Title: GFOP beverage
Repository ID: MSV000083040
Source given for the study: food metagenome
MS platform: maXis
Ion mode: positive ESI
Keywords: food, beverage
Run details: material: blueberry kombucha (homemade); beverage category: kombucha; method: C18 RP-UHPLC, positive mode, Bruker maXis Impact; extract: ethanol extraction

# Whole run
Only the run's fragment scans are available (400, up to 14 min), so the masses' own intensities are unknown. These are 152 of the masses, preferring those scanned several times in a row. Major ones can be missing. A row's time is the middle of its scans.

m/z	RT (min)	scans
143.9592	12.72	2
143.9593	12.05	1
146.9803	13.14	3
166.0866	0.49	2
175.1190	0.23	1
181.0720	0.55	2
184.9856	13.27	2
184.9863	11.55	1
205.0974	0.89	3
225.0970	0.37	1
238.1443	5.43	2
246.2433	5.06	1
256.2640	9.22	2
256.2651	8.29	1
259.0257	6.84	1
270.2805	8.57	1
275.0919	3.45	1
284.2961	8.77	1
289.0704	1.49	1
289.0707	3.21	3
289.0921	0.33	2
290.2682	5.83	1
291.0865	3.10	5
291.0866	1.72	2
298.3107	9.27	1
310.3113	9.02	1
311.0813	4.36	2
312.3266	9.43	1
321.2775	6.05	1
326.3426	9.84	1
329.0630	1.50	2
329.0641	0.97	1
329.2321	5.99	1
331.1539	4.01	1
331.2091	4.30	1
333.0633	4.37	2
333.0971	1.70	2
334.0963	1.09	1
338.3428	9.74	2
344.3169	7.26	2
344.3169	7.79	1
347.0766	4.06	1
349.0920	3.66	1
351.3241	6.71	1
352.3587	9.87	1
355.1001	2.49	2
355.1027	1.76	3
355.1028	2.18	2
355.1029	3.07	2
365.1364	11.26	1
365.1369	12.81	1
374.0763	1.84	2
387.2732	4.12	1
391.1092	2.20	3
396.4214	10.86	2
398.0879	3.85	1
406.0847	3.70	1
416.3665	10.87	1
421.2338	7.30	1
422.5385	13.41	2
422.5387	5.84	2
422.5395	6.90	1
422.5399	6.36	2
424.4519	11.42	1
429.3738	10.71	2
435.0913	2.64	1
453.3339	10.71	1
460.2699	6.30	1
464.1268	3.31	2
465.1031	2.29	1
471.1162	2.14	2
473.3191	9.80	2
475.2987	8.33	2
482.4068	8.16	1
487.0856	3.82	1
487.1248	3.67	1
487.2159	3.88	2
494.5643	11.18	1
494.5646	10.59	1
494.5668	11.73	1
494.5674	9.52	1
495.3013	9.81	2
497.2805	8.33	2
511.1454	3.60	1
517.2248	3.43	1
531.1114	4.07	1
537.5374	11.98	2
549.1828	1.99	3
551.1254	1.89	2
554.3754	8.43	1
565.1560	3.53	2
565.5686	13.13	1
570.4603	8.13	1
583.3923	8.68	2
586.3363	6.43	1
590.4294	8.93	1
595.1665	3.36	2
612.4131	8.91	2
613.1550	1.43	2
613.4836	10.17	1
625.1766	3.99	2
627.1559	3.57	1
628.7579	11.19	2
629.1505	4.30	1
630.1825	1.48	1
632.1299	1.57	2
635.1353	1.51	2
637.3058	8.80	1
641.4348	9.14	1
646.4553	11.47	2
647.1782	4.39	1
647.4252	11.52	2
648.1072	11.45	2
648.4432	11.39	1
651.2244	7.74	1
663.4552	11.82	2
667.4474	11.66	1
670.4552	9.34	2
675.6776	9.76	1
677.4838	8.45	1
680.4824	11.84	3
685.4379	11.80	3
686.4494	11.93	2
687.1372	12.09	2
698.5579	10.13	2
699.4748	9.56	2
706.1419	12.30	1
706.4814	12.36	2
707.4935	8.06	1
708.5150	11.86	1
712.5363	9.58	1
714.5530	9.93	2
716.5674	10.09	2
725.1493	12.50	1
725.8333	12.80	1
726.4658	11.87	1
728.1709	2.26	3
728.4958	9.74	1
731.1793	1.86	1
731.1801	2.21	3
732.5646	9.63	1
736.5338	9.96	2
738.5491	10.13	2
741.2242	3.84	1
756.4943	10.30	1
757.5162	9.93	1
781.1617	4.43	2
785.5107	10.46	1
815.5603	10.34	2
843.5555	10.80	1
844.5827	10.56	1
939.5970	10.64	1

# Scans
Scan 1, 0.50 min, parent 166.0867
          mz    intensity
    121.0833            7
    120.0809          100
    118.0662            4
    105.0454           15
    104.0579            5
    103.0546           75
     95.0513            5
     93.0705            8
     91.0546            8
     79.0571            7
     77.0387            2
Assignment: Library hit: Phenylalanine; C9H11NO2; [M+H]+; NC(Cc1ccccc1)C(=O)O.
Peak formulas, by exact mass: 120.0809 = C8H10N+ phenylalanine immonium; 118.0662 = C8H8N+ (CH4O2 lost); 103.0546 = C8H7+ (CH5NO2 lost); 93.0705 = C7H9+ (C2H3NO2 lost); 91.0546 = C7H7+ benzyl/tropylium

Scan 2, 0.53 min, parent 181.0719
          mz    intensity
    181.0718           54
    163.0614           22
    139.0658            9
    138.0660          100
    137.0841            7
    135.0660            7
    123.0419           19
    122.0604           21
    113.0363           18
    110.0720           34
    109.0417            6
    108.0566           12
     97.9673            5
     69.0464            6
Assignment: Level 2: Theobromine | C7H8N4O2 | [M+H]+ | c1(=O)[nH]c(=O)c2c(ncn2C)n1C.
Peak formulas, by exact mass: 181.0718 = C7H9N4O2+ precursor; 163.0614 = C7H7N4O+ (H2O lost); 138.0660 = C6H8N3O+ (HNCO lost); 135.0660 = C6H7N4+ (CH2O2 lost); 110.0720 = C5H8N3+ (C2HNO2 lost); 108.0566 = C5H6N3+ (C2H3NO2 lost)

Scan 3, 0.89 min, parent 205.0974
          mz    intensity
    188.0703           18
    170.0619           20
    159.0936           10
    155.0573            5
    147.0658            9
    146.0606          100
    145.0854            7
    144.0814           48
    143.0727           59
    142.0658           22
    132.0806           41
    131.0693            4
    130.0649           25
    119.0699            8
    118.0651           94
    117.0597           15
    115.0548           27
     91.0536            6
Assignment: Tryptophan, C11H12N2O2, [M+H]+, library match (level 2). SMILES NC(Cc1c[nH]c2ccccc12)C(=O)O.
Peak formulas, by exact mass: 188.0703 = C11H10NO2+ (NH3 lost); 146.0606 = C9H8NO+ (C2H5NO lost); 144.0814 = C10H10N+ (CH3NO2 lost); 143.0727 = C10H9N+•; 142.0658 = C10H8N+ (CH5NO2 lost); 132.0806 = C9H10N+ (C2H3NO2 lost); 130.0649 = C9H8N+ indolylmethyl (quinolinium); 118.0651 = C8H8N+ (C3H5NO2 lost); 115.0548 = C9H7+ (C2H6N2O2 lost); 91.0536 = C7H7+ (C4H6N2O2 lost)

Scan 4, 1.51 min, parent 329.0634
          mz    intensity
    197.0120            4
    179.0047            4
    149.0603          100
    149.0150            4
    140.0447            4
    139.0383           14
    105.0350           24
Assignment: [M+Na]+ of C15H14O7, probably Epigallocatechin, Oc1cc(O)c2c(c1)OC(c1cc(O)c(O)c(O)c1)C(O)C2. Likely class: Flavonoids. This ion alone may not settle the call.
Peak formulas, by exact mass: 149.0603 = C9H9O2+ (C6H5NaO5 lost); 139.0383 = C7H7O3+ (C8H7NaO4 lost)

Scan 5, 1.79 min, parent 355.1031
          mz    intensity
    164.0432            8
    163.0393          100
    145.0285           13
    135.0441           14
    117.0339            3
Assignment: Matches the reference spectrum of Chlorogenic Acid. Formula C16H18O9, ion [M+H]+, structure O=C(C=Cc1ccc(O)c(O)c1)OC1CC(O)(C(=O)O)CC(O)C1O. The isomer Cryptochlorogenic acid (O=C(C=Cc1ccc(O)c(O)c1)OC1C(O)CC(O)(C(=O)O)CC1O) fits about as well.
Peak formulas, by exact mass: 163.0393 = C9H7O3+ (C7H12O6 lost); 145.0285 = C9H5O2+; 135.0441 = C8H7O2+; 117.0339 = C8H5O+

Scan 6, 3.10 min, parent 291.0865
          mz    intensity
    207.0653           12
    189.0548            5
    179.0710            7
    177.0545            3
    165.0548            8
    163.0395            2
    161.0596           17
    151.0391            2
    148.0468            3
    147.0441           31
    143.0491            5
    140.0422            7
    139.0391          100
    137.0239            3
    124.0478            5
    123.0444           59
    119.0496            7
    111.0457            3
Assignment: [M+H]+, C15H14O6, Oc1cc(O)c2c(c1)OC(c1ccc(O)c(O)c1)C(O)C2, epicatechin [level 2] The isomer 3`,4,4`,5,7-Pentahydroxyflavan (Oc1cc(O)c2c(c1)OC(c1ccc(O)c(O)c1)CC2O) fits about as well.
Peak formulas, by exact mass: 207.0653 = C11H11O4+ (C4H4O2 lost); 189.0548 = C11H9O3+ (C4H6O3 lost); 179.0710 = C10H11O3+ (C5H4O3 lost); 177.0545 = C10H9O3+ (C5H6O3 lost); 165.0548 = C9H9O3+ (C6H6O3 lost); 163.0395 = C9H7O3+ (C6H8O3 lost); 161.0596 = C10H9O2+ (C5H6O4 lost); 151.0391 = C8H7O3+ (C7H8O3 lost); 147.0441 = C9H7O2+ (C6H8O4 lost); 143.0491 = C10H7O+ (C5H8O5 lost); 139.0391 = C7H7O3+ (C8H8O3 lost); 137.0239 = C7H5O3+ (C8H10O3 lost); 123.0444 = C7H7O2+ (C8H8O4 lost); 119.0496 = C8H7O+ (C7H8O5 lost)

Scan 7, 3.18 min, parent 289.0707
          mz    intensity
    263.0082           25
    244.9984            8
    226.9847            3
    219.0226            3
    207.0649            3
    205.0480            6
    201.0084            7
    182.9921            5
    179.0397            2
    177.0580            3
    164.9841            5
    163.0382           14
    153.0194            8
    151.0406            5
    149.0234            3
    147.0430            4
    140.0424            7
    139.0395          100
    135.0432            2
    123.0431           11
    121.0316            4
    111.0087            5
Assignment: Tentatively Dihydrokaempferol, O=C1c2c(O)cc(O)cc2OC(c2ccc(O)cc2)C1O (C15H12O6, [M+H]+). Likely class: Flavonoids. This scan alone may not settle the call.
Chance of each structure for C15H12O6 [M+H]+: Dihydrokaempferol, O=C1c2c(O)cc(O)cc2OC(c2ccc(O)cc2)C1O: 0.70; other: 0.30
Peak formulas, by exact mass: 153.0194 = C7H5O4+ (C8H8O2 lost); 139.0395 = C7H7O3+ (C8H6O3 lost); 111.0087 = C5H3O3+ (C10H10O3 lost)

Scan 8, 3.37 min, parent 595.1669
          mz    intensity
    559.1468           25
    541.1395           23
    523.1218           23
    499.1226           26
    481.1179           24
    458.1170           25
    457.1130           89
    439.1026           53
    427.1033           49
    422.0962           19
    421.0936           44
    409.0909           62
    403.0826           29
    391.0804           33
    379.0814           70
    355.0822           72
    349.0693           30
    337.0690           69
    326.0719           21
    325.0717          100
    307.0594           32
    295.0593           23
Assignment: [M+H]+ of Vicenin 2 (C27H30O15); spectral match. O=c1cc(-c2ccc(O)cc2)oc2c(C3OC(CO)C(O)C(O)C3O)c(O)c(C3OC(CO)C(O)C(O)C3O)c(O)c12 Ambiguous: 5,7-dihydroxy-3-(4-hydroxyphenyl)-6,8-bis[3,4,5-trihydroxy-6-(hydroxymethyl)oxan-2-yl]chromen-4-one (O=c1c(-c2ccc(O)cc2)coc2c(C3OC(CO)C(O)C(O)C3O)c(O)c(C3OC(CO)C(O)C(O)C3O)c(O)c12) fits too. (Phenylpropanoids and polyketides / Flavonoids).
Peak formulas, by exact mass: 559.1468 = C27H27O13+ (2 H2O lost); 457.1130 = C23H21O10+ (C4H10O5 lost); 427.1033 = C22H19O9+ (C5H12O6 lost); 355.0822 = C19H15O7+; 325.0717 = C18H13O6+

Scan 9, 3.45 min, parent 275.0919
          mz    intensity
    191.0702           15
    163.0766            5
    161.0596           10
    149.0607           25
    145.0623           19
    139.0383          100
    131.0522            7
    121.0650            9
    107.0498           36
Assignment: [M+H]+ of Afzelechin (C15H14O5); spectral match. Oc1ccc(C2Oc3cc(O)cc(O)c3CC2O)cc1. (Phenylpropanoids and polyketides / Flavonoids).
Peak formulas, by exact mass: 191.0702 = C11H11O3+ (C4H4O2 lost); 163.0766 = C10H11O2+ (C5H4O3 lost); 161.0596 = C10H9O2+ (C5H6O3 lost); 149.0607 = C9H9O2+ (C6H6O3 lost); 139.0383 = C7H7O3+ (C8H8O2 lost); 121.0650 = C8H9O+ (C7H6O4 lost); 107.0498 = C7H7O+ hydroxybenzyl

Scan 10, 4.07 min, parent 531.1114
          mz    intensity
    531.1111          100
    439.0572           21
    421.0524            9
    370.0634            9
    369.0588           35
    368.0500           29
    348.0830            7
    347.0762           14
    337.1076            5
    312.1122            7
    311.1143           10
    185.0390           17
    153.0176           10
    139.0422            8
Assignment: [M+Na]+ of C23H24O13; probably Syringetin-3-O-glucoside, COc1cc(-c2oc3cc(O)cc(O)c3c(=O)c2OC2OC(CO)C(O)C(O)C2O)cc(OC)c1O or a near isomer.
Peak formulas, by exact mass: 531.1111 = C23H24NaO13+ precursor; 369.0588 = C17H14NaO8+ (C6H10O5 lost); 368.0500 = C17H13NaO8+•; 348.0830 = C15H17NaO8+•; 347.0762 = C17H15O8+ (C6H9NaO5 lost); 337.1076 = C20H17O5+ (C3H7NaO8 lost); 312.1122 = C20H17NaO2+•; 311.1143 = C15H19O7+; 153.0176 = C7H5O4+

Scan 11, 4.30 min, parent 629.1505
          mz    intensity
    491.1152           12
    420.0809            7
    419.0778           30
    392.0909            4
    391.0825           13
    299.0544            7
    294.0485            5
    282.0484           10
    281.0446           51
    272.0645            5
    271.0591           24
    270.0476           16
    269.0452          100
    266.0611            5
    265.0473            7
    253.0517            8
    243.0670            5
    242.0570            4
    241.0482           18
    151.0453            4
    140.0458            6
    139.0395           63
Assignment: Tentatively O=C(C=Cc1cc(O)c(O)c2c(=O)c(O)cc(C3Oc4cc(O)cc(O)c4CC3O)cc12)OC1CC(O)(C(=O)O)CC(O)C1O or a related isomer (C30H28O15, [M+H]+).
Chance of each structure for C30H28O15 [M+H]+: O=C(C=Cc1cc(O)c(O)c2c(=O)c(O)cc(C3Oc4cc(O)cc(O)c4CC3O)cc12)OC1CC(O)(C(=O)O)CC(O)C1O: 0.21; other: 0.79
Peak formulas, by exact mass: 419.0778 = C23H15O8+; 391.0825 = C22H15O7+; 281.0446 = C16H9O5+; 269.0452 = C15H9O5+; 139.0395 = C7H7O3+

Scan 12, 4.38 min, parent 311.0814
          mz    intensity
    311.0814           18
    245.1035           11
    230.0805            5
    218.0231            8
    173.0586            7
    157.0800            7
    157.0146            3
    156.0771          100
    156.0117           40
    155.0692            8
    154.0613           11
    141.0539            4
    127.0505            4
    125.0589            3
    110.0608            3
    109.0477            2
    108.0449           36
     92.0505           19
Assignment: [M+H]+ of C12H14N4O4S, probably Sulfadimethoxine, COc1cc(NS(=O)(=O)c2ccc(N)cc2)nc(OC)n1. Likely class: Benzene and substituted derivatives.
Chance of each structure for C12H14N4O4S [M+H]+: Sulfadimethoxine, COc1cc(NS(=O)(=O)c2ccc(N)cc2)nc(OC)n1: 0.79; sulphamoprine, COc1cc(OC)nc(NS(=O)(=O)c2ccc(N)cc2)n1: 0.09; Sulfadoxine, COc1ncnc(NS(=O)(=O)c2ccc(N)cc2)c1OC: 0.05; other: 0.07
Peak formulas, by exact mass: 311.0814 = C12H15N4O4S+ precursor; 245.1035 = C12H13N4O2+ (H2O2S lost); 218.0231 = C6H8N3O4S+ (C6H7N lost); 156.0771 = C6H10N3O2+ (C6H5NO2S lost); 156.0117 = C6H6NO2S+ (C6H9N3O2 lost); 154.0613 = C6H8N3O2+ (C6H7NO2S lost); 127.0505 = C5H7N2O2+ (C7H8N2O2S lost); 108.0449 = C6H6NO+; 92.0505 = C6H6N+

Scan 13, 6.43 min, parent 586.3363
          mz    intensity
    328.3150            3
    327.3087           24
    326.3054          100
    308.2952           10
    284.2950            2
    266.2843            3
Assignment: A weak lead: PI-Cer 20:0;O2, C26H52NO11P, [M+H]+.
Peak formulas, by exact mass: 326.3054 = C20H40NO2+; 308.2952 = C20H38NO+

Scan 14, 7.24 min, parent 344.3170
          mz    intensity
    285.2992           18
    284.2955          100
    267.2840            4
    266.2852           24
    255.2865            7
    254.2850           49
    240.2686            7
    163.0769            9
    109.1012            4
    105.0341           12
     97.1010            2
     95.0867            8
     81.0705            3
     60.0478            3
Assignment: A weak lead: Cer 20:0;O2, C20H41NO3, [M+H]+.
Peak formulas, by exact mass: 284.2955 = C18H38NO+ (C2H4O2 lost); 266.2852 = C18H36N+ (C2H6O3 lost); 254.2850 = C17H36N+ (C3H6O3 lost); 240.2686 = C16H34N+ (C4H8O3 lost); 109.1012 = C8H13+

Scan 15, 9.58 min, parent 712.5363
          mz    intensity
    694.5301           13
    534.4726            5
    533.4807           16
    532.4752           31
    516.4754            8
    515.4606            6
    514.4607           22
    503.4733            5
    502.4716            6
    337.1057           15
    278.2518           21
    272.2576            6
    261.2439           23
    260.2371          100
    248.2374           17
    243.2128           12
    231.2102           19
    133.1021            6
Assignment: A weak lead: HexCer 34:3;O3, C40H73NO9, [M+H]+.
Peak formulas, by exact mass: 534.4726 = C30H64NO6+ (C10H10O3 lost); 533.4807 = C34H63NO3+•; 532.4752 = C34H62NO3+ (C6H12O6 lost); 515.4606 = C38H59+; 261.2439 = C15H33O3+; 260.2371 = C18H30N+; 248.2374 = C17H30N+; 133.1021 = C10H13+

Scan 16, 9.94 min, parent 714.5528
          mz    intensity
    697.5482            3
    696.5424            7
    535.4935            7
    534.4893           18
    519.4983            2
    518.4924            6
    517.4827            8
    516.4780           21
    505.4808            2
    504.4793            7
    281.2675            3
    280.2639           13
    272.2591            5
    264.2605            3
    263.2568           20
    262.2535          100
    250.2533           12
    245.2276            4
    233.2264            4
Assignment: A weak lead: HexCer 34:2;O3, C40H75NO9, [M+H]+.
Peak formulas, by exact mass: 696.5424 = C40H74NO8+ (H2O lost); 534.4893 = C34H64NO3+ (C6H12O6 lost); 518.4924 = C34H64NO2+ (C6H12O7 lost); 516.4780 = C34H62NO2+ (C6H14O7 lost); 504.4793 = C33H62NO2+; 280.2639 = C18H34NO+; 272.2591 = C16H34NO2+; 262.2535 = C18H32N+; 250.2533 = C17H32N+; 245.2276 = C18H29+

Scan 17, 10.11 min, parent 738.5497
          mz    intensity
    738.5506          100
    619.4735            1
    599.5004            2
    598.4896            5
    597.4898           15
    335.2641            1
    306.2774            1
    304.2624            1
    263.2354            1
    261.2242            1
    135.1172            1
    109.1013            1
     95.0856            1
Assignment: Lipid HexCer 34:1;O3 (C40H77NO9, [M+Na]+); chains and positions are not fixed. This ion alone may not settle the call.
Peak formulas, by exact mass: 738.5506 = C40H77NNaO9+ precursor; 599.5004 = C37H68NaO4+ (C3H9NO5 lost); 597.4898 = C39H65O4+; 306.2774 = C18H37NNaO+; 304.2624 = C18H35NNaO+; 263.2354 = C16H32NaO+

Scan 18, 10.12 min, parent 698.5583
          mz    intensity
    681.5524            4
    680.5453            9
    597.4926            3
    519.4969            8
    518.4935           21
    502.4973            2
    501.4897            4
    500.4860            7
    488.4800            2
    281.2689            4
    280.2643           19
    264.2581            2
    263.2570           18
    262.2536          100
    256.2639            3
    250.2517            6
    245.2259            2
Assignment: Likely formula C40H75NO8 ([M+H]+, ion C40H76NO8+).
Peak formulas, by exact mass: 680.5453 = C40H74NO7+ (H2O lost); 518.4935 = C34H64NO2+ (C6H12O6 lost); 280.2643 = C18H34NO+; 262.2536 = C18H32N+

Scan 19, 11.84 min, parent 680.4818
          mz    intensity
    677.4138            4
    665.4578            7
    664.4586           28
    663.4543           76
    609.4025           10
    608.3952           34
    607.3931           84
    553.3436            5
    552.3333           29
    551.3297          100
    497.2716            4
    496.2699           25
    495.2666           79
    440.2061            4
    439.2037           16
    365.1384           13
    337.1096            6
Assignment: [M+NH4]+ of C42H63O4P, probably Tris(2,4-di-tert-butylphenyl)phosphate, CC(C)(C)c1ccc(OP(=O)(Oc2ccc(C(C)(C)C)cc2C(C)(C)C)Oc2ccc(C(C)(C)C)cc2C(C)(C)C)c(C(C)(C)C)c1. Likely class: Organic phosphoric acids and derivatives.
Chance of each structure for C42H63O4P [M+NH4]+: Tris(2,4-di-tert-butylphenyl)phosphate, CC(C)(C)c1ccc(OP(=O)(Oc2ccc(C(C)(C)C)cc2C(C)(C)C)Oc2ccc(C(C)(C)C)cc2C(C)(C)C)c(C(C)(C)C)c1: 0.80; other: 0.20
Peak formulas, by exact mass: 663.4543 = C42H64O4P+ (NH3 lost); 607.3931 = C38H56O4P+ (C4H11N lost); 553.3436 = C34H50O4P+ (C8H17N lost); 551.3297 = C34H48O4P+ (C8H19N lost); 495.2666 = C30H40O4P+ (C12H27N lost); 439.2037 = C26H32O4P+

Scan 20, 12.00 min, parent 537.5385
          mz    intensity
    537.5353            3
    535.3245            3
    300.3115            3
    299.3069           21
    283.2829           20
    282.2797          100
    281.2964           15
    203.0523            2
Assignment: Tentatively N-[2-(hexadecanoylamino)ethyl]hexadecanamide, CCCCCCCCCCCCCCCC(=O)NCCNC(=O)CCCCCCCCCCCCCCC or a related isomer (C34H68N2O2, [M+H]+). Likely class: Fatty Acyls.
Peak formulas, by exact mass: 537.5353 = C34H69N2O2+ precursor; 299.3069 = C18H39N2O+; 282.2797 = C18H36NO+; 281.2964 = C18H37N2+

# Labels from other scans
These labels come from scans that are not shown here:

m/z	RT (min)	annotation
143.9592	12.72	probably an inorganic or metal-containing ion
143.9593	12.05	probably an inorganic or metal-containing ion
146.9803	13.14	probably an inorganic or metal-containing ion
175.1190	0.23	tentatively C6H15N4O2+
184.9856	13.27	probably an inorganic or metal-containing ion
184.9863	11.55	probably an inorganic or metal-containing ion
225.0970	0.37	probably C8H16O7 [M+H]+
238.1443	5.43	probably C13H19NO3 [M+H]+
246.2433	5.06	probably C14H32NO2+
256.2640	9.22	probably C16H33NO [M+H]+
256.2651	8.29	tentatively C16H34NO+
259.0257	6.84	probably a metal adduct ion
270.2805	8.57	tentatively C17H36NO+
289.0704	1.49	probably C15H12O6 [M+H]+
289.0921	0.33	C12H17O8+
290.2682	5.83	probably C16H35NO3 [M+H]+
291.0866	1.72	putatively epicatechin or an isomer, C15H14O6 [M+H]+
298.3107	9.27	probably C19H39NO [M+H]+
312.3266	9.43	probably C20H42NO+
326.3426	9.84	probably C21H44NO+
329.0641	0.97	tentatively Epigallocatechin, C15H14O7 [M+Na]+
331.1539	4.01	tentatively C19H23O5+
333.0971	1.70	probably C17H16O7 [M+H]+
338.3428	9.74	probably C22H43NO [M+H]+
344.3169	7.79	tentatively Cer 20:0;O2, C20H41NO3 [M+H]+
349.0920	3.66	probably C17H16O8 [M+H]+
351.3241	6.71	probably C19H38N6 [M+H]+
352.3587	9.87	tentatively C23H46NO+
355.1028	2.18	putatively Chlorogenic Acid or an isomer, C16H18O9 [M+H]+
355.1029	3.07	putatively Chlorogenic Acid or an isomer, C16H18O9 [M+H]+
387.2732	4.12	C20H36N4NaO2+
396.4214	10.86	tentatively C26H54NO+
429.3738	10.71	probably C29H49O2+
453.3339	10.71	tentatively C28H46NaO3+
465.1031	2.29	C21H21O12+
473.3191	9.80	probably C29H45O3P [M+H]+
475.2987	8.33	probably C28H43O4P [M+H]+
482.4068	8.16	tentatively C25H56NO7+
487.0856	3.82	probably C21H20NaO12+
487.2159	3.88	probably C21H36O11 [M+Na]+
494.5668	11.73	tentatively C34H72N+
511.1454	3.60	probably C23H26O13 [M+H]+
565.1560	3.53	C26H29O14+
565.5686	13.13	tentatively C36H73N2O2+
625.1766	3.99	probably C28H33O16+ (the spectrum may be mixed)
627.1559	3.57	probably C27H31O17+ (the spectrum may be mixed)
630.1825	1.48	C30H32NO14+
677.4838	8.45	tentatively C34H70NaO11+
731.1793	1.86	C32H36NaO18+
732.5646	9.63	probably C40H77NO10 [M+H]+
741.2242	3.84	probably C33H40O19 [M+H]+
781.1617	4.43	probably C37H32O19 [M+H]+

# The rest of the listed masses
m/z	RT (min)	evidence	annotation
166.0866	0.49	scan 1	putatively Phenylalanine, C9H11NO2 [M+H]+
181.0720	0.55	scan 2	putatively Theobromine, C7H8N4O2 [M+H]+
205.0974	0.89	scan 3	putatively Tryptophan, C11H12N2O2 [M+H]+
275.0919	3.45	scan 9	putatively Afzelechin, C15H14O5 [M+H]+
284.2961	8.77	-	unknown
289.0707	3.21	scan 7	tentatively Dihydrokaempferol, C15H12O6 [M+H]+
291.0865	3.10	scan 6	putatively epicatechin or an isomer, C15H14O6 [M+H]+
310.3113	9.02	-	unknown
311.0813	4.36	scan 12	likely Sulfadimethoxine, C12H14N4O4S [M+H]+, often an added standard
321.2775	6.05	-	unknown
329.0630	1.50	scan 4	likely Epigallocatechin, C15H14O7 [M+Na]+
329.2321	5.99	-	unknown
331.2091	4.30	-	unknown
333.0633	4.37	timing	probably [M+Na]+ of the molecule that gives 311.0813 (likely Sulfadimethoxine), often an added standard
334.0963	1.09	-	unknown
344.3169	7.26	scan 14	tentatively Cer 20:0;O2, C20H41NO3 [M+H]+
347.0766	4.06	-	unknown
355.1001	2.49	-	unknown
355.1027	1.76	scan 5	putatively Chlorogenic Acid or an isomer, C16H18O9 [M+H]+
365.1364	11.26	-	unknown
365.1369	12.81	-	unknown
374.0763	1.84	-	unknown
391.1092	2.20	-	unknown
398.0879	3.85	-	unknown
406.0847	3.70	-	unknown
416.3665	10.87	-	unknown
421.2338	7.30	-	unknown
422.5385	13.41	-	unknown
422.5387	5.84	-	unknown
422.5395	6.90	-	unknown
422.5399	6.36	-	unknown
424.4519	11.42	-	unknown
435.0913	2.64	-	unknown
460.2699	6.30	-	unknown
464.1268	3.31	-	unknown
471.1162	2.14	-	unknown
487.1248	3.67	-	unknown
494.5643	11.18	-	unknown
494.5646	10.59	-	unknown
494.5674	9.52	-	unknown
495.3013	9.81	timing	probably [M+Na]+ of the molecule that gives 473.3191 (C29H45O3P)
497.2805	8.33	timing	probably [M+Na]+ of the molecule that gives 475.2987 (C28H43O4P)
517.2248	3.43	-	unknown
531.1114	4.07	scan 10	likely Syringetin-3-O-glucoside or an isomer, C23H24O13 [M+Na]+
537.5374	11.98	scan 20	tentatively N-[2-(hexadecanoylamino)ethyl]hexadecanamide or an isomer, C34H68N2O2 [M+H]+, usually a lab contaminant
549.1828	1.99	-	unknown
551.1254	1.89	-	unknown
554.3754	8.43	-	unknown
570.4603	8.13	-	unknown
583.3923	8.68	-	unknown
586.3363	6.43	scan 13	tentatively PI-Cer 20:0;O2, C26H52NO11P [M+H]+
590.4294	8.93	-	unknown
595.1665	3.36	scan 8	putatively Vicenin 2 or an isomer, C27H30O15 [M+H]+
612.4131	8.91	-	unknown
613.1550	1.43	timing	probably [2M+H]+ of the molecule that gives 329.0630 (likely Epigallocatechin)
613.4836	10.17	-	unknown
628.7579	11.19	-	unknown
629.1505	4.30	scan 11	tentatively O=C(C=Cc1cc(O)c(O)c2c(=O)c(O)cc(C3Oc4cc(O)cc(O)c4CC3O)cc12)OC1CC(O)(C(=O)O)CC(O)C1O or an isomer, C30H28O15 [M+H]+
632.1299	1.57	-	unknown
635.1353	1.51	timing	probably [2M+Na]+ of the molecule that gives 329.0630 (likely Epigallocatechin)
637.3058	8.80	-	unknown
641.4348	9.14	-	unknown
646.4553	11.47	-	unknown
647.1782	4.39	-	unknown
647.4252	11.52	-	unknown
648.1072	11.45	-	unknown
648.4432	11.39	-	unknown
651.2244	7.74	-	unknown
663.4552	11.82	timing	probably [M+H]+ of the molecule that gives 680.4824 (likely Tris(2,4-di-tert-butylphenyl)phosphate), usually a lab contaminant
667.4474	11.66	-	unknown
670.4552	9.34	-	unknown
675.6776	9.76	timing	probably [2M+H]+ of the molecule that gives 338.3428 (C22H43NO)
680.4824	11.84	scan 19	likely Tris(2,4-di-tert-butylphenyl)phosphate, C42H63O4P [M+NH4]+, usually a lab contaminant
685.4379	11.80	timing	probably [M+Na]+ of the molecule that gives 680.4824 (likely Tris(2,4-di-tert-butylphenyl)phosphate), usually a lab contaminant
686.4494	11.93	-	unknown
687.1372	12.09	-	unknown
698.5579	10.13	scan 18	probably C40H75NO8 [M+H]+
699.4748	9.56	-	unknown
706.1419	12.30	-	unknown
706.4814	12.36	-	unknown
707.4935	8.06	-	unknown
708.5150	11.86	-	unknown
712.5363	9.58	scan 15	tentatively HexCer 34:3;O3, C40H73NO9 [M+H]+
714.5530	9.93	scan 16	tentatively HexCer 34:2;O3, C40H75NO9 [M+H]+
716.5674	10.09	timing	probably [M+H]+ of the molecule that gives 738.5491 (likely HexCer 34:1;O3)
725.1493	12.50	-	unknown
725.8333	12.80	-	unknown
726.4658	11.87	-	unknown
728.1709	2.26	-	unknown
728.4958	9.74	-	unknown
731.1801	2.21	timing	probably [2M+Na]+ of the molecule that gives 355.1028 (putatively Chlorogenic Acid or an isomer)
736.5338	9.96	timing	probably [M+Na]+ of the molecule that gives 714.5530 (tentatively HexCer 34:2;O3)
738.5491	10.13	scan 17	likely HexCer 34:1;O3, C40H77NO9 [M+Na]+
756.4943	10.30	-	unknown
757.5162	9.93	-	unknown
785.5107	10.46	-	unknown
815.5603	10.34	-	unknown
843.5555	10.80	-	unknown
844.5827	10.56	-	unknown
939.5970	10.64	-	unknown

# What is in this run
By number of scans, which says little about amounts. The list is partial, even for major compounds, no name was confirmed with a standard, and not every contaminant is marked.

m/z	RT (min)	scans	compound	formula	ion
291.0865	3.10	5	putatively epicatechin or an isomer	C15H14O6	[M+H]+
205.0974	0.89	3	putatively Tryptophan	C11H12N2O2	[M+H]+
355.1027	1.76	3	putatively Chlorogenic Acid or an isomer	C16H18O9	[M+H]+
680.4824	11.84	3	likely Tris(2,4-di-tert-butylphenyl)phosphate, usually a lab contaminant	C42H63O4P	[M+NH4]+
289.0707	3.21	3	tentatively Dihydrokaempferol	C15H12O6	[M+H]+
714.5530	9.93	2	tentatively HexCer 34:2;O3	C40H75NO9	[M+H]+
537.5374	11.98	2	tentatively N-[2-(hexadecanoylamino)ethyl]hexadecanamide or an isomer, usually a lab contaminant	C34H68N2O2	[M+H]+
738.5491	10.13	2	likely HexCer 34:1;O3	C40H77NO9	[M+Na]+
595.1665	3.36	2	putatively Vicenin 2 or an isomer	C27H30O15	[M+H]+
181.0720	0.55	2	putatively Theobromine	C7H8N4O2	[M+H]+
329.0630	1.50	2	likely Epigallocatechin	C15H14O7	[M+Na]+
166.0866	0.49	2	putatively Phenylalanine	C9H11NO2	[M+H]+
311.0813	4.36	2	likely Sulfadimethoxine, often an added standard	C12H14N4O4S	[M+H]+
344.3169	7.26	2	tentatively Cer 20:0;O2	C20H41NO3	[M+H]+
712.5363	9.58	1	tentatively HexCer 34:3;O3	C40H73NO9	[M+H]+
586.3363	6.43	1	tentatively PI-Cer 20:0;O2	C26H52NO11P	[M+H]+
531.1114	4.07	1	likely Syringetin-3-O-glucoside or an isomer	C23H24O13	[M+Na]+
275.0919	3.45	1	putatively Afzelechin	C15H14O5	[M+H]+
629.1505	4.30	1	tentatively O=C(C=Cc1cc(O)c(O)c2c(=O)c(O)cc(C3Oc4cc(O)cc(O)c4CC3O)cc12)OC1CC(O)(C(=O)O)CC(O)C1O or an isomer	C30H28O15	[M+H]+